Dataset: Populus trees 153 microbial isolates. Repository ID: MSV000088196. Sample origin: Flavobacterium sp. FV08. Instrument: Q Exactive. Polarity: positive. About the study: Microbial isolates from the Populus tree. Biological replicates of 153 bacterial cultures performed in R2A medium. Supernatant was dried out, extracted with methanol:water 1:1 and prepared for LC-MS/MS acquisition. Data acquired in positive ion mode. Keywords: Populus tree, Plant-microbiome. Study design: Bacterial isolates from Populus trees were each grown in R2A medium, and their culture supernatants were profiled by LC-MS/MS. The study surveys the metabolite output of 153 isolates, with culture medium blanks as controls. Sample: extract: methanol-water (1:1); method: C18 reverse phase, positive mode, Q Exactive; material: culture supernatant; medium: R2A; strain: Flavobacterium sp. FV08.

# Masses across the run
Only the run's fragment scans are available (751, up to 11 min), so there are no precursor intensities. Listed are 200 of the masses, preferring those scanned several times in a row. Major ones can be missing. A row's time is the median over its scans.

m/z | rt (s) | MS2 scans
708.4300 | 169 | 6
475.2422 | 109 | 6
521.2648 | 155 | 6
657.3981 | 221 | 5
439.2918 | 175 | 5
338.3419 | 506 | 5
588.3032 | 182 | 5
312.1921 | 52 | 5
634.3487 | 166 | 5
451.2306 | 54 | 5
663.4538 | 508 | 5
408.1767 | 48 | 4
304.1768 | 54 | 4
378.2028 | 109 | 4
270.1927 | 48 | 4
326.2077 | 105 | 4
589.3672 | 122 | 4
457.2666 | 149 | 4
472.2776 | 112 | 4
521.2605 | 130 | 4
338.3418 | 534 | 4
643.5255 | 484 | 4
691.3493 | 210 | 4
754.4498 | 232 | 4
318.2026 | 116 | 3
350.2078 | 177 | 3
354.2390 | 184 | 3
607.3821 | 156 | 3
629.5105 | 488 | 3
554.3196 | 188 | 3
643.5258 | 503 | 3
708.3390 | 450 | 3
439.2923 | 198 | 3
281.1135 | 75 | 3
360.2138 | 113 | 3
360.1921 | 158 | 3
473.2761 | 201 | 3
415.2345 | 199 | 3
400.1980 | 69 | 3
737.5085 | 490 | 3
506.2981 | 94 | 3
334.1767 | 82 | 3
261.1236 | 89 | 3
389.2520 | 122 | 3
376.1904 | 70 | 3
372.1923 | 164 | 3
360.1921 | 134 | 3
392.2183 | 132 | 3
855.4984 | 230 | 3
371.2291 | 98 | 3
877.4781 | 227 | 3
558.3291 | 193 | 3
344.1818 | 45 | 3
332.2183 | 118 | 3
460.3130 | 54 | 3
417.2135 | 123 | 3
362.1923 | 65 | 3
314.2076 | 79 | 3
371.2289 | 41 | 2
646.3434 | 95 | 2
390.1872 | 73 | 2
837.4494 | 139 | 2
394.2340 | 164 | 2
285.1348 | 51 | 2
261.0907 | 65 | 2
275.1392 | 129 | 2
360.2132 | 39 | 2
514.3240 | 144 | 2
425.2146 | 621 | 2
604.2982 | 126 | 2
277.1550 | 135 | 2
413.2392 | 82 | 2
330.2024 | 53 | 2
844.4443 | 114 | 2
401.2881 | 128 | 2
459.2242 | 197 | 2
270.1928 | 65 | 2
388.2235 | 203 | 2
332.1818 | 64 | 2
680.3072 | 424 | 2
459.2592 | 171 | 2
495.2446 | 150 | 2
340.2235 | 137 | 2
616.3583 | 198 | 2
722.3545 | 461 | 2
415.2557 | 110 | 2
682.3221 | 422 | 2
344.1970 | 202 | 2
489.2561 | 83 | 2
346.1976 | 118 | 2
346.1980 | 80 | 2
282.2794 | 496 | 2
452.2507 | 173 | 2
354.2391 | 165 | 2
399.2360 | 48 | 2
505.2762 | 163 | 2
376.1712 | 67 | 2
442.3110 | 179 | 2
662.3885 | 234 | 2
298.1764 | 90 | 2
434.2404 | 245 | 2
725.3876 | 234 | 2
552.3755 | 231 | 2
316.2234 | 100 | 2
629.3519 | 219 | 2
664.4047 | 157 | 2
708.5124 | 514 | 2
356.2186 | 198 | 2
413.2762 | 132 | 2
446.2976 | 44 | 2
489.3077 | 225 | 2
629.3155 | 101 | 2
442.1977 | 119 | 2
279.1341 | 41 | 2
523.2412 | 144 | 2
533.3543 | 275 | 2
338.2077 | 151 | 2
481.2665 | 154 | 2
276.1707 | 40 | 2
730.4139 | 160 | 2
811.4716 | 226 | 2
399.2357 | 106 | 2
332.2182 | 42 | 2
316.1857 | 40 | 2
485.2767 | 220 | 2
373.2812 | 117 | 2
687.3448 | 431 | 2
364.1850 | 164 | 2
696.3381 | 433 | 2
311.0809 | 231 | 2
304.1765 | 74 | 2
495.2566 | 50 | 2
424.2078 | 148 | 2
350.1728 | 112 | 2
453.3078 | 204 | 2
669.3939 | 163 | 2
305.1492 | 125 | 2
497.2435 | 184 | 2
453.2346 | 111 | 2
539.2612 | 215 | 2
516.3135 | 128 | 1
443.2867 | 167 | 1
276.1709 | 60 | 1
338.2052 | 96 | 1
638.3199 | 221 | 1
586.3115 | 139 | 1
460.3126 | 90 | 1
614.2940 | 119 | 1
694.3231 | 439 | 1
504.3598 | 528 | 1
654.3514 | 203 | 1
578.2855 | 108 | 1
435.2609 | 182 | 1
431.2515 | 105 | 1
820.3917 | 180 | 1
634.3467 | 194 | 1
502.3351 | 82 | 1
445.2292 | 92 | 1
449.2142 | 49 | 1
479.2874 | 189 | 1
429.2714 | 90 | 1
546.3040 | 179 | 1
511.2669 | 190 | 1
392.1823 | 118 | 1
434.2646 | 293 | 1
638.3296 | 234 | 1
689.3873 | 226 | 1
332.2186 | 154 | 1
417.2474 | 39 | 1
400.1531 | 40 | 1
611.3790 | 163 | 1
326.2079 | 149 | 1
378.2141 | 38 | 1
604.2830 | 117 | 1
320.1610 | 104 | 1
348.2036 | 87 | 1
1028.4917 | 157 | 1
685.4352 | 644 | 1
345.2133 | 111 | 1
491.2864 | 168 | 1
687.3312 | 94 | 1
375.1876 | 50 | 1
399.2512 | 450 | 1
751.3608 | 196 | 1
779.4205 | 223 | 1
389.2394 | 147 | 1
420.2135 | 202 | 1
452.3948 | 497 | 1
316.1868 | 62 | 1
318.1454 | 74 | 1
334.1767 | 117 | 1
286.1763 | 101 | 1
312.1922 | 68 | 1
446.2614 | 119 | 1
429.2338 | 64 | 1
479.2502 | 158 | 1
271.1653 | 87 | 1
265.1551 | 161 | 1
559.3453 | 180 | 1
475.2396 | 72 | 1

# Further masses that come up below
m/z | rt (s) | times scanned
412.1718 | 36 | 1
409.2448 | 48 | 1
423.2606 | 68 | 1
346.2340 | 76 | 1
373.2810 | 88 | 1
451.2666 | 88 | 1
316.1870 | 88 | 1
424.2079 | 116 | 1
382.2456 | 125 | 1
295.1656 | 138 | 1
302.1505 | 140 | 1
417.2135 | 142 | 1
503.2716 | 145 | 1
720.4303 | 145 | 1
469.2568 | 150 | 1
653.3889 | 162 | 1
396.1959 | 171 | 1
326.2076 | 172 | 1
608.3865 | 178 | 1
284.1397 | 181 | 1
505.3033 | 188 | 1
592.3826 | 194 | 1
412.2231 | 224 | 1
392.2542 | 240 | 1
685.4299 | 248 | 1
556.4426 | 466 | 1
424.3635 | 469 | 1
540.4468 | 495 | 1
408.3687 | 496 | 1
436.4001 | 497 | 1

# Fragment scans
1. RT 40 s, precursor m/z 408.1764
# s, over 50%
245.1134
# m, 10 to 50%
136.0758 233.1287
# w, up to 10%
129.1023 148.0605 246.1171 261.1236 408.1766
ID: [M+H]+ of C19H25N3O7; probably Tyr-Pro-Glu, NC(Cc1ccc(O)cc1)C(=O)N1CCCC1C(=O)NC(CCC(=O)O)C(=O)O or a near isomer. Confidence 0.76. Class: Polypeptides.
Peak formulas, by exact mass:
136.0758 C8H10NO+
148.0605 C5H10NO4+
233.1287 C13H17N2O2+
245.1134 C10H17N2O5+
261.1236 C14H17N2O3+
408.1766 precursor

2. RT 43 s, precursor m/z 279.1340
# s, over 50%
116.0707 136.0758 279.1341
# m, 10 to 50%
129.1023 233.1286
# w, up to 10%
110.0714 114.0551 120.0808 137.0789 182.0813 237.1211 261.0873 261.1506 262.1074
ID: Formula C14H18N2O4, ion [M+H]+. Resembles tyrosyl-proline (OC(=O)C1CCCN1C(=O)C(N)Cc1ccc(O)cc1) but not peak for peak; possibly an isomer. Compound class: Carboxylic acids and derivatives.
Peak formulas, by exact mass:
114.0551 C5H8NO2+
116.0707 C5H10NO2+
136.0758 C8H10NO+
262.1074 C14H16NO4+ (NH3 lost)
279.1341 precursor

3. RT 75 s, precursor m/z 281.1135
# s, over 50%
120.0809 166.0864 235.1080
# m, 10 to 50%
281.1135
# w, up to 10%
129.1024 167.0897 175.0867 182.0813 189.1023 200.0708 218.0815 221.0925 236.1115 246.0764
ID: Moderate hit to Asp-Phe, C(N)(CC(=O)O)C(O)=NC(Cc1ccccc1)C(=O)O; C13H16N2O5 as [M+H]+. The formula is firmer than the structure. (Organic acids and derivatives > Carboxylic acids and derivatives).
Peak formulas, by exact mass:
166.0864 C9H12NO2+
175.0867 C10H11N2O+
200.0708 C12H10NO2+
221.0925 C11H13N2O3+ (C2H4O2 lost)
235.1080 C12H15N2O3+ (CH2O2 lost)
246.0764 C13H12NO4+ (H2O + NH3 lost)
281.1135 precursor

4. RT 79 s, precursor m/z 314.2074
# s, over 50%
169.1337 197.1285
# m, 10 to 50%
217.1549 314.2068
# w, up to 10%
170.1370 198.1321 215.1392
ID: [M+H]+ of C15H27N3O4; probably Pro-Val-Val, CC(C)C(NC(=O)C(NC(=O)C1CCCN1)C(C)C)C(=O)O or a near isomer. Confidence 0.79. Class: Polypeptides.
Peak formulas, by exact mass:
169.1337 C9H17N2O+
197.1285 C10H17N2O2+
215.1392 C10H19N2O3+ (C5H9NO lost)
217.1549 C10H21N2O3+ (C5H7NO lost)
314.2068 precursor

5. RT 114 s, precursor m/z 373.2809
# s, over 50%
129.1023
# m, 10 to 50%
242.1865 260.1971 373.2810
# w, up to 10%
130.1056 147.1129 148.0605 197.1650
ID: [M+H]+ of C18H36N4O4; a weak lead is Lys-Ile-Leu, CCC(C)C(NC(=O)C(N)CCCCN)C(=O)NC(CC(C)C)C(=O)O or something close to it. Confidence 0.52. Class: Polypeptides.
Peak formulas, by exact mass:
147.1129 C6H15N2O2+
148.0605 C5H10NO4+
197.1650 C11H21N2O+
242.1865 C12H24N3O2+
260.1971 C12H26N3O3+
373.2810 precursor

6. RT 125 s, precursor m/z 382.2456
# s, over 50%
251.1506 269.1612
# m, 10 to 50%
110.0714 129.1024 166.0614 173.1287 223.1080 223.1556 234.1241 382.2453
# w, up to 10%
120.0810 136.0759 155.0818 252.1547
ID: [M+H]+ of C18H31N5O4; a weak lead is CCC(C)C(N)C(=O)NC(Cc1cnc[nH]1)C(=O)NC(CC(C)C)C(=O)O or something close to it. Confidence 0.52. Class: Polypeptides.
Peak formulas, by exact mass:
110.0714 C5H8N3+
136.0759 C8H10NO+
155.0818 C7H11N2O2+
166.0614 C7H8N3O2+
173.1287 C8H17N2O2+
223.1080 C11H15N2O3+
223.1556 C11H19N4O+
234.1241 C12H16N3O2+
251.1506 C12H19N4O2+
269.1612 C12H21N4O3+
382.2453 precursor

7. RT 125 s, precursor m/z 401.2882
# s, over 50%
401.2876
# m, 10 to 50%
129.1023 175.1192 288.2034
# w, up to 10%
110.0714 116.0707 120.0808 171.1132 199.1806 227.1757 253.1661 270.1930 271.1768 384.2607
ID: [M+H]+ of C18H36N6O4; probably IIR, CCC(C)C(N)C(=O)NC(C(=O)NC(CCCN=C(N)N)C(=O)O)C(C)CC or a near isomer. Confidence 0.81. Class: Polypeptides.
Peak formulas, by exact mass:
110.0714 C5H8N3+
116.0707 C5H10NO2+
171.1132 C8H15N2O2+
175.1192 C6H15N4O2+
199.1806 C11H23N2O+
227.1757 C12H23N2O2+
253.1661 C12H21N4O2+
270.1930 C12H24N5O2+
271.1768 C12H23N4O3+
288.2034 C12H26N5O3+
384.2607 C18H34N5O4+ (NH3 lost)
401.2876 precursor

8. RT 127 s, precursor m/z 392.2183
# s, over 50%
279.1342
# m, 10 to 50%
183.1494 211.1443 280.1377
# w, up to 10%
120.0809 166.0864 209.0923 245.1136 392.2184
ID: [M+H]+ of C20H29N3O5; a weak lead is Ile-Pro-Tyr, CCC(C)C(N)C(=O)N1CCCC1C(=O)NC(Cc1ccc(O)cc1)C(=O)O or something close to it. Confidence 0.52. Class: Carboxylic acids and derivatives.
Chance of each structure for C20H29N3O5 [M+H]+:
Ile-Pro-Tyr, CCC(C)C(N)C(=O)N1CCCC1C(=O)NC(Cc1ccc(O)cc1)C(=O)O: 0.16
Leu-Pro-Tyr, CC(C)CC(N)C(=O)N1CCCC1C(=O)NC(Cc1ccc(O)cc1)C(=O)O: 0.11
not listed: 0.73
Peak formulas, by exact mass:
166.0864 C9H12NO2+
183.1494 C10H19N2O+
209.0923 C10H13N2O3+
211.1443 C11H19N2O2+
245.1136 C10H17N2O5+
279.1342 C14H19N2O4+
392.2184 precursor

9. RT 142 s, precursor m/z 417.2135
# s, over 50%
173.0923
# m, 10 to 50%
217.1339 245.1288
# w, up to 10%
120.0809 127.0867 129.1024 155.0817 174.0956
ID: [M+H]+ of C21H28N4O5; a weak lead is O=C(O)CNC(=O)C1CCCN1C(=O)C(Cc1ccccc1)NC(=O)C1CCCN1 or something close to it. Confidence 0.53.
Peak formulas, by exact mass:
127.0867 C6H11N2O+
155.0817 C7H11N2O2+
173.0923 C7H13N2O3+
217.1339 C13H17N2O+
245.1288 C14H17N2O2+

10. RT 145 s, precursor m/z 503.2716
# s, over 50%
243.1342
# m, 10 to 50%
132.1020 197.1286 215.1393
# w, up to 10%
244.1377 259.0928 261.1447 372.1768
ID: [M+H]+ of C22H38N4O9; a weak lead is CC(C)CC(N)C(=O)NC(CCC(=O)O)C(=O)NC(CCC(=O)O)C(=O)NC(CC(C)C)C(=O)O or something close to it. Confidence 0.51. Class: Polypeptides.
Chance of each structure for C22H38N4O9 [M+H]+:
CC(C)CC(N)C(=O)NC(CCC(=O)O)C(=O)NC(CCC(=O)O)C(=O)NC(CC(C)C)C(=O)O: 0.16
not listed: 0.84
Peak formulas, by exact mass:
132.1020 C6H14NO2+
197.1286 C10H17N2O2+
215.1393 C10H19N2O3+
243.1342 C11H19N2O4+
259.0928 C10H15N2O6+
261.1447 C11H21N2O5+
372.1768 C16H26N3O7+

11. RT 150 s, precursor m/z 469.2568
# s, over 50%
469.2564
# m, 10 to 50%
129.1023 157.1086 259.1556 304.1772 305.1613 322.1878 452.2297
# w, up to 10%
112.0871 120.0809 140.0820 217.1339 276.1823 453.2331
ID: [M+H]+ of C24H32N6O4; a weak lead is Arg-Phe-Phe, NC(N)=NCCCC(N)C(=O)NC(Cc1ccccc1)C(=O)NC(Cc1ccccc1)C(=O)O or something close to it. Confidence 0.52. Class: Polypeptides.
Chance of each structure for C24H32N6O4 [M+H]+:
Arg-Phe-Phe, NC(N)=NCCCC(N)C(=O)NC(Cc1ccccc1)C(=O)NC(Cc1ccccc1)C(=O)O: 0.39
Phe-Arg-Phe, NC(N)=NCCCC(NC(=O)C(N)Cc1ccccc1)C(=O)NC(Cc1ccccc1)C(=O)O: 0.05
not listed: 0.56
Peak formulas, by exact mass:
112.0871 C5H10N3+
140.0820 C6H10N3O+
157.1086 C6H13N4O+
217.1339 C13H17N2O+
259.1556 C14H19N4O+
276.1823 C14H22N5O+
304.1772 C15H22N5O2+
305.1613 C15H21N4O3+
322.1878 C15H24N5O3+
452.2297 C24H30N5O4+ (NH3 lost)
469.2564 precursor

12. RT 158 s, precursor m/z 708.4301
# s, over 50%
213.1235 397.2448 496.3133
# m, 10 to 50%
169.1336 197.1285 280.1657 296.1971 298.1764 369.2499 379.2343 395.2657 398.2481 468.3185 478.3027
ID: [M+H]+ of C34H57N7O9; probably CC(C)C(NC(=O)C(NC(=O)C1CCCN1C(=O)C(N)C(C)O)C(C)C)C(=O)NC(C(=O)N1CCCC1C(=O)N1CCCC1C(=O)O)C(C)C or a near isomer. Confidence 0.80. Class: Polypeptides.
Peak formulas, by exact mass:
169.1336 C9H17N2O+
197.1285 C10H17N2O2+
213.1235 C10H17N2O3+
280.1657 C14H22N3O3+
296.1971 C15H26N3O3+
298.1764 C14H24N3O4+
496.3133 C24H42N5O6+

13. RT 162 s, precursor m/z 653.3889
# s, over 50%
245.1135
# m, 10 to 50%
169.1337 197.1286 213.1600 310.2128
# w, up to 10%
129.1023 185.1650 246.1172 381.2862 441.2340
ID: [M+H]+ of C31H52N6O9; a weak lead is CC(C)CC(NC(=O)C(N)C(C)C)C(=O)N1CCCC1C(=O)NC(C(=O)N1CCCC1C(=O)NC(CCC(=O)O)C(=O)O)C(C)C or something close to it. Confidence 0.57.
Peak formulas, by exact mass:
169.1337 C9H17N2O+
185.1650 C10H21N2O+
197.1286 C10H17N2O2+
213.1600 C11H21N2O2+
245.1135 C10H17N2O5+
310.2128 C16H28N3O3+
441.2340 C20H33N4O7+

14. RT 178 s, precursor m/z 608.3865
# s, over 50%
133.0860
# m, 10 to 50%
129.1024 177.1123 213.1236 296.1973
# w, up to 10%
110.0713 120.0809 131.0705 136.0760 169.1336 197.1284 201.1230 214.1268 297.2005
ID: C26H54O14, seen as [M+NH4]+; assigned to HO-PEG13-OH, OCCOCCOCCOCCOCCOCCOCCOCCOCCOCCOCCOCCOCCO. Confidence 1.00. Class: Organooxygen compounds.
Chance of each structure for C26H54O14 [M+NH4]+:
HO-PEG13-OH, OCCOCCOCCOCCOCCOCCOCCOCCOCCOCCOCCOCCOCCO: 1.00
not listed: 0.00
Peak formulas, by exact mass:
131.0705 C6H11O3+
133.0860 C6H13O3+
177.1123 C8H17O4+
296.1973 C17H28O4+•

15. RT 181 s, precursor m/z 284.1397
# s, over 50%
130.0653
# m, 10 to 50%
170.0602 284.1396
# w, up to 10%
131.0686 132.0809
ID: Putatively cyclo(L-Trp-L-Pro) (C16H17N3O2, [M+H]+): O=C1NC(Cc2c[nH]c3ccccc23)C(=O)N2CCCC12 Stereochemistry is not determined. Belongs to Organic acids and derivatives / Carboxylic acids and derivatives.
Peak formulas, by exact mass:
130.0653 C9H8N+ indolylmethyl (quinolinium)
132.0809 C9H10N+
170.0602 C11H8NO+
284.1396 precursor

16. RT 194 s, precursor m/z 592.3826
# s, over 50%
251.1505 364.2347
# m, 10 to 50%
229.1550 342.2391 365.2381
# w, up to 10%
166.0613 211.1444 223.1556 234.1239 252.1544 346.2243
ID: [M+H]+ of C29H49N7O6; a weak lead is CCC(C)C(NC(=O)C1CCCN1C(=O)C(Cc1cnc[nH]1)NC(=O)C(CC(C)C)NC(=O)C(N)CC(C)C)C(=O)O or something close to it. Confidence 0.52. Class: Polypeptides.
Peak formulas, by exact mass:
166.0613 C7H8N3O2+
211.1444 C11H19N2O2+
223.1556 C11H19N4O+
229.1550 C11H21N2O3+
234.1239 C12H16N3O2+
251.1505 C12H19N4O2+
346.2243 C18H28N5O2+
364.2347 C18H30N5O3+

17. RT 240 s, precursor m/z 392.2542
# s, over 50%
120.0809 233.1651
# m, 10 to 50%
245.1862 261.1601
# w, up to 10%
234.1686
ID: [M+H]+ of C21H33N3O4; a weak lead is Phe-Leu-Leu, CC(C)CC(NC(=O)C(CC(C)C)NC(=O)C(N)Cc1ccccc1)C(=O)O or something close to it. Confidence 0.53. Class: Polypeptides.
Chance of each structure for C21H33N3O4 [M+H]+:
Phe-Leu-Leu, CC(C)CC(NC(=O)C(CC(C)C)NC(=O)C(N)Cc1ccccc1)C(=O)O: 0.34
Phe-Leu-Ile, CCC(C)C(NC(=O)C(CC(C)C)NC(=O)C(N)Cc1ccccc1)C(=O)O: 0.14
Phe-Ile-Leu, CCC(C)C(NC(=O)C(N)Cc1ccccc1)C(=O)NC(CC(C)C)C(=O)O: 0.08
Phe-Ile-Ile, CCC(C)C(NC(=O)C(NC(=O)C(N)Cc1ccccc1)C(C)CC)C(=O)O: 0.05
not listed: 0.39
Peak formulas, by exact mass:
233.1651 C14H21N2O+
245.1862 C12H25N2O3+
261.1601 C15H21N2O2+

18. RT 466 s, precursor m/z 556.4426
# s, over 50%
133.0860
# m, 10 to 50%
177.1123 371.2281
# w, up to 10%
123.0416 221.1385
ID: [M+NH4]+ of C28H58O9; a weak lead is Octaethylene glycol monododecyl ether, CCCCCCCCCCCCOCCOCCOCCOCCOCCOCCOCCOCCO or something close to it. Confidence 0.67. Class: Organooxygen compounds.
Peak formulas, by exact mass:
133.0860 C6H13O3+
177.1123 C8H17O4+
221.1385 C10H21O5+
371.2281 C16H35O9+

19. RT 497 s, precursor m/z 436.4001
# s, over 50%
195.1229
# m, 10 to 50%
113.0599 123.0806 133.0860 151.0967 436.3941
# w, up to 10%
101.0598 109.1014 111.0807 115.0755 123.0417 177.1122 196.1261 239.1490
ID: [M+NH4]+ of C24H50O5; a weak lead is 2-[2-[2-(2-hexadecoxyethoxy)ethoxy]ethoxy]ethanol, CCCCCCCCCCCCCCCCOCCOCCOCCOCCO or something close to it. Confidence 0.67. Class: Organooxygen compounds.
Peak formulas, by exact mass:
101.0598 C5H9O2+
109.1014 C8H13+
111.0807 C7H11O+
113.0599 C6H9O2+
115.0755 C6H11O2+
123.0806 C8H11O+
151.0967 C6H15O4+
195.1229 C8H19O5+

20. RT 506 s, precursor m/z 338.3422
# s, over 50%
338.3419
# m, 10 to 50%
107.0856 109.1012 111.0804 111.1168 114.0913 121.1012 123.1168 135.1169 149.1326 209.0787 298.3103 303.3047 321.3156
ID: [M+H]+ of C22H43NO. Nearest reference: FA 22:1 amide; the fit is partial. Compound class: fatty acid amide.
Peak formulas, by exact mass:
107.0856 C8H11+
109.1012 C8H13+
111.1168 C8H15+
114.0913 C6H12NO+
121.1012 C9H13+
123.1168 C9H15+
135.1169 C10H15+
149.1326 C11H17+
303.3047 C22H39+ (H2O + NH3 lost)
321.3156 C22H41O+ (NH3 lost)
338.3419 precursor

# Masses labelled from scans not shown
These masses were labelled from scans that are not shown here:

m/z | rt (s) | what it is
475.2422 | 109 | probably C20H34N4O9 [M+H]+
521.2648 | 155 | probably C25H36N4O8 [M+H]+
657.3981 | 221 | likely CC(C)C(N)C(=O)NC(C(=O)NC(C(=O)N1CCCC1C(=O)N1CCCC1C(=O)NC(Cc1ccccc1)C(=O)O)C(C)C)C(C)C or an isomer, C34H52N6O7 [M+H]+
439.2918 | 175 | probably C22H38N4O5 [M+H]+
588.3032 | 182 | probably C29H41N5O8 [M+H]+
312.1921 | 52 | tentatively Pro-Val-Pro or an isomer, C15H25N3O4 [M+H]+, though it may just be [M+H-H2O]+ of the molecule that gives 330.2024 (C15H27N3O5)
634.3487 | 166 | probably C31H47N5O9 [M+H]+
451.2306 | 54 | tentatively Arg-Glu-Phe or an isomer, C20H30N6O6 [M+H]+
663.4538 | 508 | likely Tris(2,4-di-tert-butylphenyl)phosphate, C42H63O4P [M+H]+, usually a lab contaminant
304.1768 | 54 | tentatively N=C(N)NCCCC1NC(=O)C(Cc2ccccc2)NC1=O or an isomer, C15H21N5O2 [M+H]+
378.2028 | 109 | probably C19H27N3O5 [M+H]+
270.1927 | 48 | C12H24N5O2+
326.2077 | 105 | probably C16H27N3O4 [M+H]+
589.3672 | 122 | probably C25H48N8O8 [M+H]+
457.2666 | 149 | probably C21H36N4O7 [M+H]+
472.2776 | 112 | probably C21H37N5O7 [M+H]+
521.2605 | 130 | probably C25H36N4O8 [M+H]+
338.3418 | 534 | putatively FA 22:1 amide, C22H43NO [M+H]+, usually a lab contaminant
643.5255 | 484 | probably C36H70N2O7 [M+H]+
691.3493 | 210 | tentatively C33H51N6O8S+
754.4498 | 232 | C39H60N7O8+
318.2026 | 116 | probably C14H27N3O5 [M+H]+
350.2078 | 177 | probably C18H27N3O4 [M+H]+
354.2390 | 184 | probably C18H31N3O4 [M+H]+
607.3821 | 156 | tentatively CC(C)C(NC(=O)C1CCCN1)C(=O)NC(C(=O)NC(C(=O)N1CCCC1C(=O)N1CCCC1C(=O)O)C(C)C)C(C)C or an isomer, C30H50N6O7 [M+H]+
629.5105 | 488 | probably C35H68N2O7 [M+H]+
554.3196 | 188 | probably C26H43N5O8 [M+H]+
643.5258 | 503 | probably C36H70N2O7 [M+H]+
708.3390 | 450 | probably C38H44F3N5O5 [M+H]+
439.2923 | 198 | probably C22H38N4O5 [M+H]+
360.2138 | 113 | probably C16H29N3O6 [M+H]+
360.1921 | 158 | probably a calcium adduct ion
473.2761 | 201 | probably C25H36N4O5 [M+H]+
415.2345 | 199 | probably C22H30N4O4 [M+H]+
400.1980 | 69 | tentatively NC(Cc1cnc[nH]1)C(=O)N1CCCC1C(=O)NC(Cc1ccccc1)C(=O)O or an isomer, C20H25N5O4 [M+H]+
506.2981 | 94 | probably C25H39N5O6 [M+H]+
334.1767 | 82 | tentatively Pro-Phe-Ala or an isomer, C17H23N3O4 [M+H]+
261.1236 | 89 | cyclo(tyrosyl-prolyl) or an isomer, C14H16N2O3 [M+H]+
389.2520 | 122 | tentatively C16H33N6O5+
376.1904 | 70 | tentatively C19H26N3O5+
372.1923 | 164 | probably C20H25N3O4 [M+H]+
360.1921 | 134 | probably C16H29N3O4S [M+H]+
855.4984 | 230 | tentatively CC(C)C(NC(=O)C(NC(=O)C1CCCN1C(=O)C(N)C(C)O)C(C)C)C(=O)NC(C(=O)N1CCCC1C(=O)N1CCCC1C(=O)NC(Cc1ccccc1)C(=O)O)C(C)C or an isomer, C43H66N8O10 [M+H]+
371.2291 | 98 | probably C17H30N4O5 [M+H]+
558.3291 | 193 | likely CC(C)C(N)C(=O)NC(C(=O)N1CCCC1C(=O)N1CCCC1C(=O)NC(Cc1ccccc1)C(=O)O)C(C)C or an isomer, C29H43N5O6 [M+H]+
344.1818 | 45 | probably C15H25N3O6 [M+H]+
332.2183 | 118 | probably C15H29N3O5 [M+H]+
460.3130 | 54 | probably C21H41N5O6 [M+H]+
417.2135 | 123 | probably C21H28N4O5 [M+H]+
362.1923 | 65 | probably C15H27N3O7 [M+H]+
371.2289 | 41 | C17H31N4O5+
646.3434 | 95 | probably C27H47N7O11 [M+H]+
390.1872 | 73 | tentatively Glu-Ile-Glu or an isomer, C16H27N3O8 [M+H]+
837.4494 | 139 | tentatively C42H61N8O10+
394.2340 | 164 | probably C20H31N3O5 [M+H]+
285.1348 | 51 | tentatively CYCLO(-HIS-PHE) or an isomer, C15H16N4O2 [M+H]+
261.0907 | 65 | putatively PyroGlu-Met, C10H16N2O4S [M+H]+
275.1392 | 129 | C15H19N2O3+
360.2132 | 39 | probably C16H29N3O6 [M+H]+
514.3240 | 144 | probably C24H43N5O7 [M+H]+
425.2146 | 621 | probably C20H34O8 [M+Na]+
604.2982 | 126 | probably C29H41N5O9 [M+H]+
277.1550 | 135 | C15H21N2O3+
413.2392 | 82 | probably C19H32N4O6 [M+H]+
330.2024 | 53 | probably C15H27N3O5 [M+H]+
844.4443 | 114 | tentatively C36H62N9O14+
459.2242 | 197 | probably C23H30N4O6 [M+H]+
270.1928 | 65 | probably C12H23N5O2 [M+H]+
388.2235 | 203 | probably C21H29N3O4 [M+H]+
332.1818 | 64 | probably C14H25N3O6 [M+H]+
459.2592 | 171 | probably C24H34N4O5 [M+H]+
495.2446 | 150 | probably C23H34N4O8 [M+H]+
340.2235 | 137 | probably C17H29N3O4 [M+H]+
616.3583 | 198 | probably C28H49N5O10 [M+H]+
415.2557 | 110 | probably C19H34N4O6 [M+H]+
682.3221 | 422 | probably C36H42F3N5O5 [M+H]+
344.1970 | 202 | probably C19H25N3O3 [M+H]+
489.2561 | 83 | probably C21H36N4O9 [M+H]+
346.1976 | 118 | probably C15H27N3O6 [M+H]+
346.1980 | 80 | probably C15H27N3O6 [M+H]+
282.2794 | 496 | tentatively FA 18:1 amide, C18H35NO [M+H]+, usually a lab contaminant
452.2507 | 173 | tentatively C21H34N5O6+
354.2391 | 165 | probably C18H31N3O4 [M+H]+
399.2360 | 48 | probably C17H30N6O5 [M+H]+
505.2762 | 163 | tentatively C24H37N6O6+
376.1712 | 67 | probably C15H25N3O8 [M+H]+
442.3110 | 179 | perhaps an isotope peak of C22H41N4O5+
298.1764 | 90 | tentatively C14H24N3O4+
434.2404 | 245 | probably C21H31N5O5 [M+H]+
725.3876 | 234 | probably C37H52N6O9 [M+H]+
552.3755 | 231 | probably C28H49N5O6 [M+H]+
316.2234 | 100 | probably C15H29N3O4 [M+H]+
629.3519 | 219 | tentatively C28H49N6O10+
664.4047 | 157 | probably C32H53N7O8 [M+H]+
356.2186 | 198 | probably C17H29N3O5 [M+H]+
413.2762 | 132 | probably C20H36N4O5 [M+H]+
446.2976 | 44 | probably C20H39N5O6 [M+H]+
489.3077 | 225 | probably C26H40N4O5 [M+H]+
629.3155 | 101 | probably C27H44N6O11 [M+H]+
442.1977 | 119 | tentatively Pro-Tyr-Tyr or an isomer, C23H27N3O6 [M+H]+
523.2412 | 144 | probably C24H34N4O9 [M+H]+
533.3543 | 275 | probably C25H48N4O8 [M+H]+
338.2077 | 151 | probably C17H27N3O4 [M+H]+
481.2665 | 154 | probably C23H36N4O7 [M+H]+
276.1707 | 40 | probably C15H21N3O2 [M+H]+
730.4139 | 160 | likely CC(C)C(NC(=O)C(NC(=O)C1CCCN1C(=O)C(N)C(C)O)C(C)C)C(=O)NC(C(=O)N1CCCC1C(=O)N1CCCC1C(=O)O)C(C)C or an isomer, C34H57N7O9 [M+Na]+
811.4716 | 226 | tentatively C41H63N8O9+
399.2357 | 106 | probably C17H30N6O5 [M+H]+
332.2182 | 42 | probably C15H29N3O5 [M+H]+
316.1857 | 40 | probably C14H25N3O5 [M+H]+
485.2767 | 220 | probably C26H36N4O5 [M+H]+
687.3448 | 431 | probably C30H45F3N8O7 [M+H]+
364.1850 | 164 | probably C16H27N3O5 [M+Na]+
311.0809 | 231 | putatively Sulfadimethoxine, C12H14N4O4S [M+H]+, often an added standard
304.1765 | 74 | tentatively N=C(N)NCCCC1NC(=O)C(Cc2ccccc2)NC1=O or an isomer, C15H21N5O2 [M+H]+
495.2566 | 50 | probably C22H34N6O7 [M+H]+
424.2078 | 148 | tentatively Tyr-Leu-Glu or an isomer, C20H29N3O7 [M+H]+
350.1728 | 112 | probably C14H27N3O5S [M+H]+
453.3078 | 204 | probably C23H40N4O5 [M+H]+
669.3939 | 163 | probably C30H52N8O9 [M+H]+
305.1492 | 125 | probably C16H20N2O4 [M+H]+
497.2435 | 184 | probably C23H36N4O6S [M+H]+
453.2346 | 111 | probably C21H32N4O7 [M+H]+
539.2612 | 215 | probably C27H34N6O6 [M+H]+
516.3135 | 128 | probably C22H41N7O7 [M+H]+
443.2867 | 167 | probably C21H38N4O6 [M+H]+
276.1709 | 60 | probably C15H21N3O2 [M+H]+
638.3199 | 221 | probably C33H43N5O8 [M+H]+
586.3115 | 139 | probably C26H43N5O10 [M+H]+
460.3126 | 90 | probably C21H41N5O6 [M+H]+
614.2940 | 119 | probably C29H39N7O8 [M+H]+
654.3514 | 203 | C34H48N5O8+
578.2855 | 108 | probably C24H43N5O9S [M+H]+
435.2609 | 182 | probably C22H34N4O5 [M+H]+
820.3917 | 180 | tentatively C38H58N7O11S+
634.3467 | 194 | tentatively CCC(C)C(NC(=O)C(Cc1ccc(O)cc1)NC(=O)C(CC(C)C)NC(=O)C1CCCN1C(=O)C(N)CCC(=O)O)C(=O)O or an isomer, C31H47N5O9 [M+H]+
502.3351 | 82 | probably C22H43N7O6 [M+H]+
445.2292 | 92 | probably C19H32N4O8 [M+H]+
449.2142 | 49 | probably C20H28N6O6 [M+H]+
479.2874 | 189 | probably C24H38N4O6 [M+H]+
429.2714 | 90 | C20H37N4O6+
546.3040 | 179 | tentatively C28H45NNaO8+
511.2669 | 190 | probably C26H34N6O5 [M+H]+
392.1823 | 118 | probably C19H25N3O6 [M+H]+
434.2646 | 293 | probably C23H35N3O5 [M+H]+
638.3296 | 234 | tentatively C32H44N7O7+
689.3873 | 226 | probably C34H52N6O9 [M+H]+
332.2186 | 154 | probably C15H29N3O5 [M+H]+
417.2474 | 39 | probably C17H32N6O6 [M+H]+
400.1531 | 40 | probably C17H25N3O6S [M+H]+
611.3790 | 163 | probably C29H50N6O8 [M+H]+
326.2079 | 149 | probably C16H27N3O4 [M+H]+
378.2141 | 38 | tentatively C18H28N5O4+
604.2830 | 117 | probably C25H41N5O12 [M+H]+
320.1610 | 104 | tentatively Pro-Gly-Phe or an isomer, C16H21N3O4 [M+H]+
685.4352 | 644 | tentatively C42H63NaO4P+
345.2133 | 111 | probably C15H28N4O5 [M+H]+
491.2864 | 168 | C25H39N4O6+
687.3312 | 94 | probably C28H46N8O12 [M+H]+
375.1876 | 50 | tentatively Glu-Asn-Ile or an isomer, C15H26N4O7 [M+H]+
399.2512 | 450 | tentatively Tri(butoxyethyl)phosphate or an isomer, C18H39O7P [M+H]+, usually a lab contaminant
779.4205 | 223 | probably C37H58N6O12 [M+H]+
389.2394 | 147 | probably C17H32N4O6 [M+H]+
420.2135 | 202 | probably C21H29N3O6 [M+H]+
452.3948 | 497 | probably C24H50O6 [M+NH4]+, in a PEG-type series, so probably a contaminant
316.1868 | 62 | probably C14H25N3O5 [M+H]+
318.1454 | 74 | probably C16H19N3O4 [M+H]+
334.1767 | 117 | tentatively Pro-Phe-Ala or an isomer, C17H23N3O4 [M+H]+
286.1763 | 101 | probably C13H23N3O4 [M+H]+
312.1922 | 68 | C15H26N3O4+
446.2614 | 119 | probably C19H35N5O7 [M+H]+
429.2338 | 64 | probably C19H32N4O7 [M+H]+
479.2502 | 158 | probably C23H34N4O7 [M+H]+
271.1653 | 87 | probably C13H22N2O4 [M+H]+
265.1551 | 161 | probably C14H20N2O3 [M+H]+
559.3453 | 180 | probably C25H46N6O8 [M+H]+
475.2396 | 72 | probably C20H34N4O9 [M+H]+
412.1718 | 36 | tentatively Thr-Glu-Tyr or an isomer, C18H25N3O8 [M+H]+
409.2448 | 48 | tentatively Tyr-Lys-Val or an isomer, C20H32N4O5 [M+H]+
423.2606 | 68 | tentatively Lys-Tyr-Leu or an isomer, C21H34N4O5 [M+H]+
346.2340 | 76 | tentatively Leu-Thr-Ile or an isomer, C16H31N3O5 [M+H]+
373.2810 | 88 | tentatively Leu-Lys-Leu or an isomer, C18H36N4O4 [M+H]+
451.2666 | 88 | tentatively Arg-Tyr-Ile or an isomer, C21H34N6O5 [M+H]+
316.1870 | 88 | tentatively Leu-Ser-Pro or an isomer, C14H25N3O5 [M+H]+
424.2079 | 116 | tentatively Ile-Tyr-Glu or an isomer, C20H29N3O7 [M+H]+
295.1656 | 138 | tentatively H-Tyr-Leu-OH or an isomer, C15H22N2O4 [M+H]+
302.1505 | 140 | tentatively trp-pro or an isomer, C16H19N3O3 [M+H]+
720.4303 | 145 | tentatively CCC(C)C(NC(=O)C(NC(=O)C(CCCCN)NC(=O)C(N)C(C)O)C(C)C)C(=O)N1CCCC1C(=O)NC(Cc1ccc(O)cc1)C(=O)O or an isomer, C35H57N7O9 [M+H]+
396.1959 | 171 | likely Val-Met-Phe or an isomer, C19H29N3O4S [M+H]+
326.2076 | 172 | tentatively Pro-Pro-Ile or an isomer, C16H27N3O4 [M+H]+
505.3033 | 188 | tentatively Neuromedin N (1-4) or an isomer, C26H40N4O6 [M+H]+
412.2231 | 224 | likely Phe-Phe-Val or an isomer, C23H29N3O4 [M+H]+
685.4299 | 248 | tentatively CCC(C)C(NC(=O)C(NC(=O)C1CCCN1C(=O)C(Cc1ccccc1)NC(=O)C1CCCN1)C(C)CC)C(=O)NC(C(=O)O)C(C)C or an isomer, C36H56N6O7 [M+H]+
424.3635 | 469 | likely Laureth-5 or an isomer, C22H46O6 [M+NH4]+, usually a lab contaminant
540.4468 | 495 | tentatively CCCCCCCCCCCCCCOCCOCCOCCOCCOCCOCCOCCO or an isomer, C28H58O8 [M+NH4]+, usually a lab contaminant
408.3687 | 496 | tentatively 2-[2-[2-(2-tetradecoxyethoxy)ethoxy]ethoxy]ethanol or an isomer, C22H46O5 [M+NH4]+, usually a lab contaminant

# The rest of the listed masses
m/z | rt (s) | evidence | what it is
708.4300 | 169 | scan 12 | likely CC(C)C(NC(=O)C(NC(=O)C1CCCN1C(=O)C(N)C(C)O)C(C)C)C(=O)NC(C(=O)N1CCCC1C(=O)N1CCCC1C(=O)O)C(C)C or an isomer, C34H57N7O9 [M+H]+
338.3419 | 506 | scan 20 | tentatively FA 22:1 amide or an isomer, C22H43NO [M+H]+, usually a lab contaminant
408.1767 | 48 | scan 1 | likely Tyr-Pro-Glu or an isomer, C19H25N3O7 [M+H]+
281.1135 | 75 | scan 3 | tentatively Asp-Phe or an isomer, C13H16N2O5 [M+H]+
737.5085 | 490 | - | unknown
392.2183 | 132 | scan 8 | tentatively Ile-Pro-Tyr or an isomer, C20H29N3O5 [M+H]+
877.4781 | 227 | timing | probably [M+Na]+ of the molecule that gives 855.4984 (C43H66N8O10)
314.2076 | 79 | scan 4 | likely Pro-Val-Val or an isomer, C15H27N3O4 [M+H]+
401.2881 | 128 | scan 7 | likely IIR or an isomer, C18H36N6O4 [M+H]+
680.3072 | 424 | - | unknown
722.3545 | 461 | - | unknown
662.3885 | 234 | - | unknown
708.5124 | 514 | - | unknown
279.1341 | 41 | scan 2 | tentatively tyrosyl-proline or an isomer, C14H18N2O4 [M+H]+
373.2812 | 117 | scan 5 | tentatively Lys-Ile-Leu or an isomer, C18H36N4O4 [M+H]+
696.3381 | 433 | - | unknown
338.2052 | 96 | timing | probably [M+Na]+ of the molecule that gives 316.2234 (C15H29N3O4)
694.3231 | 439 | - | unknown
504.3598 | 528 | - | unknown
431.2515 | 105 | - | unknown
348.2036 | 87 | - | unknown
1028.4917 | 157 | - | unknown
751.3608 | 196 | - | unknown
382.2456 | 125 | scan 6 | tentatively CCC(C)C(N)C(=O)NC(Cc1cnc[nH]1)C(=O)NC(CC(C)C)C(=O)O or an isomer, C18H31N5O4 [M+H]+
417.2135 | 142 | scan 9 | tentatively O=C(O)CNC(=O)C1CCCN1C(=O)C(Cc1ccccc1)NC(=O)C1CCCN1 or an isomer, C21H28N4O5 [M+H]+
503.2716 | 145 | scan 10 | tentatively CC(C)CC(N)C(=O)NC(CCC(=O)O)C(=O)NC(CCC(=O)O)C(=O)NC(CC(C)C)C(=O)O or an isomer, C22H38N4O9 [M+H]+
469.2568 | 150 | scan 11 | tentatively Arg-Phe-Phe or an isomer, C24H32N6O4 [M+H]+
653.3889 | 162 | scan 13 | tentatively CC(C)CC(NC(=O)C(N)C(C)C)C(=O)N1CCCC1C(=O)NC(C(=O)N1CCCC1C(=O)NC(CCC(=O)O)C(=O)O)C(C)C or an isomer, C31H52N6O9 [M+H]+
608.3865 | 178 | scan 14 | HO-PEG13-OH, C26H54O14 [M+NH4]+, usually a lab contaminant
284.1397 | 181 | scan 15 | putatively cyclo(L-Trp-L-Pro), C16H17N3O2 [M+H]+
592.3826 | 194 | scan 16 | tentatively CCC(C)C(NC(=O)C1CCCN1C(=O)C(Cc1cnc[nH]1)NC(=O)C(CC(C)C)NC(=O)C(N)CC(C)C)C(=O)O or an isomer, C29H49N7O6 [M+H]+
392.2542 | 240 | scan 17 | tentatively Phe-Leu-Leu or an isomer, C21H33N3O4 [M+H]+
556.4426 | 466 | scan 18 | tentatively Octaethylene glycol monododecyl ether or an isomer, C28H58O9 [M+NH4]+, usually a lab contaminant
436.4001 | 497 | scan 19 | tentatively 2-[2-[2-(2-hexadecoxyethoxy)ethoxy]ethoxy]ethanol or an isomer, C24H50O5 [M+NH4]+, usually a lab contaminant

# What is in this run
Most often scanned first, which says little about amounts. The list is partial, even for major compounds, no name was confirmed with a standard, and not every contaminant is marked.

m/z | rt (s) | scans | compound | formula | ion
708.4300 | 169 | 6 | likely CC(C)C(NC(=O)C(NC(=O)C1CCCN1C(=O)C(N)C(C)O)C(C)C)C(=O)NC(C(=O)N1CCCC1C(=O)N1CCCC1C(=O)O)C(C)C or an isomer | C34H57N7O9 | [M+H]+
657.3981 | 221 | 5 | likely CC(C)C(N)C(=O)NC(C(=O)NC(C(=O)N1CCCC1C(=O)N1CCCC1C(=O)NC(Cc1ccccc1)C(=O)O)C(C)C)C(C)C or an isomer | C34H52N6O7 | [M+H]+
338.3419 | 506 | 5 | tentatively FA 22:1 amide or an isomer, usually a lab contaminant | C22H43NO | [M+H]+
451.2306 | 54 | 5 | tentatively Arg-Glu-Phe or an isomer | C20H30N6O6 | [M+H]+
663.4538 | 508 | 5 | likely Tris(2,4-di-tert-butylphenyl)phosphate, usually a lab contaminant | C42H63O4P | [M+H]+
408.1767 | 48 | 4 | likely Tyr-Pro-Glu or an isomer | C19H25N3O7 | [M+H]+
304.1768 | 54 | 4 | tentatively N=C(N)NCCCC1NC(=O)C(Cc2ccccc2)NC1=O or an isomer | C15H21N5O2 | [M+H]+
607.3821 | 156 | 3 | tentatively CC(C)C(NC(=O)C1CCCN1)C(=O)NC(C(=O)NC(C(=O)N1CCCC1C(=O)N1CCCC1C(=O)O)C(C)C)C(C)C or an isomer | C30H50N6O7 | [M+H]+
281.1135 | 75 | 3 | tentatively Asp-Phe or an isomer | C13H16N2O5 | [M+H]+
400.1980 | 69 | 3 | tentatively NC(Cc1cnc[nH]1)C(=O)N1CCCC1C(=O)NC(Cc1ccccc1)C(=O)O or an isomer | C20H25N5O4 | [M+H]+
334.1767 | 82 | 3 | tentatively Pro-Phe-Ala or an isomer | C17H23N3O4 | [M+H]+
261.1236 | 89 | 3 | cyclo(tyrosyl-prolyl) or an isomer | C14H16N2O3 | [M+H]+
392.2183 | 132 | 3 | tentatively Ile-Pro-Tyr or an isomer | C20H29N3O5 | [M+H]+
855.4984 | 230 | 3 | tentatively CC(C)C(NC(=O)C(NC(=O)C1CCCN1C(=O)C(N)C(C)O)C(C)C)C(=O)NC(C(=O)N1CCCC1C(=O)N1CCCC1C(=O)NC(Cc1ccccc1)C(=O)O)C(C)C or an isomer | C43H66N8O10 | [M+H]+
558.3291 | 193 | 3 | likely CC(C)C(N)C(=O)NC(C(=O)N1CCCC1C(=O)N1CCCC1C(=O)NC(Cc1ccccc1)C(=O)O)C(C)C or an isomer | C29H43N5O6 | [M+H]+
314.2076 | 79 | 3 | likely Pro-Val-Val or an isomer | C15H27N3O4 | [M+H]+
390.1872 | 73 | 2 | tentatively Glu-Ile-Glu or an isomer | C16H27N3O8 | [M+H]+
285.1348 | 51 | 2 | tentatively CYCLO(-HIS-PHE) or an isomer | C15H16N4O2 | [M+H]+
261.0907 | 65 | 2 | putatively PyroGlu-Met | C10H16N2O4S | [M+H]+
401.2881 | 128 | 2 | likely IIR or an isomer | C18H36N6O4 | [M+H]+
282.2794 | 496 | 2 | tentatively FA 18:1 amide, usually a lab contaminant | C18H35NO | [M+H]+
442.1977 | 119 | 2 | tentatively Pro-Tyr-Tyr or an isomer | C23H27N3O6 | [M+H]+
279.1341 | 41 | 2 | tentatively tyrosyl-proline or an isomer | C14H18N2O4 | [M+H]+
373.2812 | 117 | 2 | tentatively Lys-Ile-Leu or an isomer | C18H36N4O4 | [M+H]+
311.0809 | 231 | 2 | putatively Sulfadimethoxine, often an added standard | C12H14N4O4S | [M+H]+
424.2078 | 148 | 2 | tentatively Tyr-Leu-Glu or an isomer | C20H29N3O7 | [M+H]+
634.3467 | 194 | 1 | tentatively CCC(C)C(NC(=O)C(Cc1ccc(O)cc1)NC(=O)C(CC(C)C)NC(=O)C1CCCN1C(=O)C(N)CCC(=O)O)C(=O)O or an isomer | C31H47N5O9 | [M+H]+
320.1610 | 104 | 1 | tentatively Pro-Gly-Phe or an isomer | C16H21N3O4 | [M+H]+
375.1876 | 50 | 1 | tentatively Glu-Asn-Ile or an isomer | C15H26N4O7 | [M+H]+
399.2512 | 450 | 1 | tentatively Tri(butoxyethyl)phosphate or an isomer, usually a lab contaminant | C18H39O7P | [M+H]+
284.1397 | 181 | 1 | putatively cyclo(L-Trp-L-Pro) | C16H17N3O2 | [M+H]+
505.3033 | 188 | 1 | tentatively Neuromedin N (1-4) or an isomer | C26H40N4O6 | [M+H]+
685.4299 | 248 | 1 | tentatively CCC(C)C(NC(=O)C(NC(=O)C1CCCN1C(=O)C(Cc1ccccc1)NC(=O)C1CCCN1)C(C)CC)C(=O)NC(C(=O)O)C(C)C or an isomer | C36H56N6O7 | [M+H]+
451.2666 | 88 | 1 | tentatively Arg-Tyr-Ile or an isomer | C21H34N6O5 | [M+H]+
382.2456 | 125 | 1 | tentatively CCC(C)C(N)C(=O)NC(Cc1cnc[nH]1)C(=O)NC(CC(C)C)C(=O)O or an isomer | C18H31N5O4 | [M+H]+
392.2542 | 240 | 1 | tentatively Phe-Leu-Leu or an isomer | C21H33N3O4 | [M+H]+
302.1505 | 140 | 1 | tentatively trp-pro or an isomer | C16H19N3O3 | [M+H]+
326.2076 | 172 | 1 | tentatively Pro-Pro-Ile or an isomer | C16H27N3O4 | [M+H]+
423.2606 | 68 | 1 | tentatively Lys-Tyr-Leu or an isomer | C21H34N4O5 | [M+H]+
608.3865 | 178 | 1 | HO-PEG13-OH, usually a lab contaminant | C26H54O14 | [M+NH4]+
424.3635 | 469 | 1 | likely Laureth-5 or an isomer, usually a lab contaminant | C22H46O6 | [M+NH4]+
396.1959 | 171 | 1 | likely Val-Met-Phe or an isomer | C19H29N3O4S | [M+H]+
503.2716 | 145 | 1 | tentatively CC(C)CC(N)C(=O)NC(CCC(=O)O)C(=O)NC(CCC(=O)O)C(=O)NC(CC(C)C)C(=O)O or an isomer | C22H38N4O9 | [M+H]+
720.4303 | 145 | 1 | tentatively CCC(C)C(NC(=O)C(NC(=O)C(CCCCN)NC(=O)C(N)C(C)O)C(C)C)C(=O)N1CCCC1C(=O)NC(Cc1ccc(O)cc1)C(=O)O or an isomer | C35H57N7O9 | [M+H]+
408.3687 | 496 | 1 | tentatively 2-[2-[2-(2-tetradecoxyethoxy)ethoxy]ethoxy]ethanol or an isomer, usually a lab contaminant | C22H46O5 | [M+NH4]+
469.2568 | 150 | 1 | tentatively Arg-Phe-Phe or an isomer | C24H32N6O4 | [M+H]+
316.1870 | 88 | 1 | tentatively Leu-Ser-Pro or an isomer | C14H25N3O5 | [M+H]+
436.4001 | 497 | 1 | tentatively 2-[2-[2-(2-hexadecoxyethoxy)ethoxy]ethoxy]ethanol or an isomer, usually a lab contaminant | C24H50O5 | [M+NH4]+
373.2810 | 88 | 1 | tentatively Leu-Lys-Leu or an isomer | C18H36N4O4 | [M+H]+
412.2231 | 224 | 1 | likely Phe-Phe-Val or an isomer | C23H29N3O4 | [M+H]+
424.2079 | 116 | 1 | tentatively Ile-Tyr-Glu or an isomer | C20H29N3O7 | [M+H]+
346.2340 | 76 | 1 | tentatively Leu-Thr-Ile or an isomer | C16H31N3O5 | [M+H]+
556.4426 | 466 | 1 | tentatively Octaethylene glycol monododecyl ether or an isomer, usually a lab contaminant | C28H58O9 | [M+NH4]+
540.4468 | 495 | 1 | tentatively CCCCCCCCCCCCCCOCCOCCOCCOCCOCCOCCOCCO or an isomer, usually a lab contaminant | C28H58O8 | [M+NH4]+
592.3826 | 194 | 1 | tentatively CCC(C)C(NC(=O)C1CCCN1C(=O)C(Cc1cnc[nH]1)NC(=O)C(CC(C)C)NC(=O)C(N)CC(C)C)C(=O)O or an isomer | C29H49N7O6 | [M+H]+
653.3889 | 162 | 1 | tentatively CC(C)CC(NC(=O)C(N)C(C)C)C(=O)N1CCCC1C(=O)NC(C(=O)N1CCCC1C(=O)NC(CCC(=O)O)C(=O)O)C(C)C or an isomer | C31H52N6O9 | [M+H]+
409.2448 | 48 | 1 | tentatively Tyr-Lys-Val or an isomer | C20H32N4O5 | [M+H]+
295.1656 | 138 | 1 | tentatively H-Tyr-Leu-OH or an isomer | C15H22N2O4 | [M+H]+
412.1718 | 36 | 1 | tentatively Thr-Glu-Tyr or an isomer | C18H25N3O8 | [M+H]+
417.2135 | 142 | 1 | tentatively O=C(O)CNC(=O)C1CCCN1C(=O)C(Cc1ccccc1)NC(=O)C1CCCN1 or an isomer | C21H28N4O5 | [M+H]+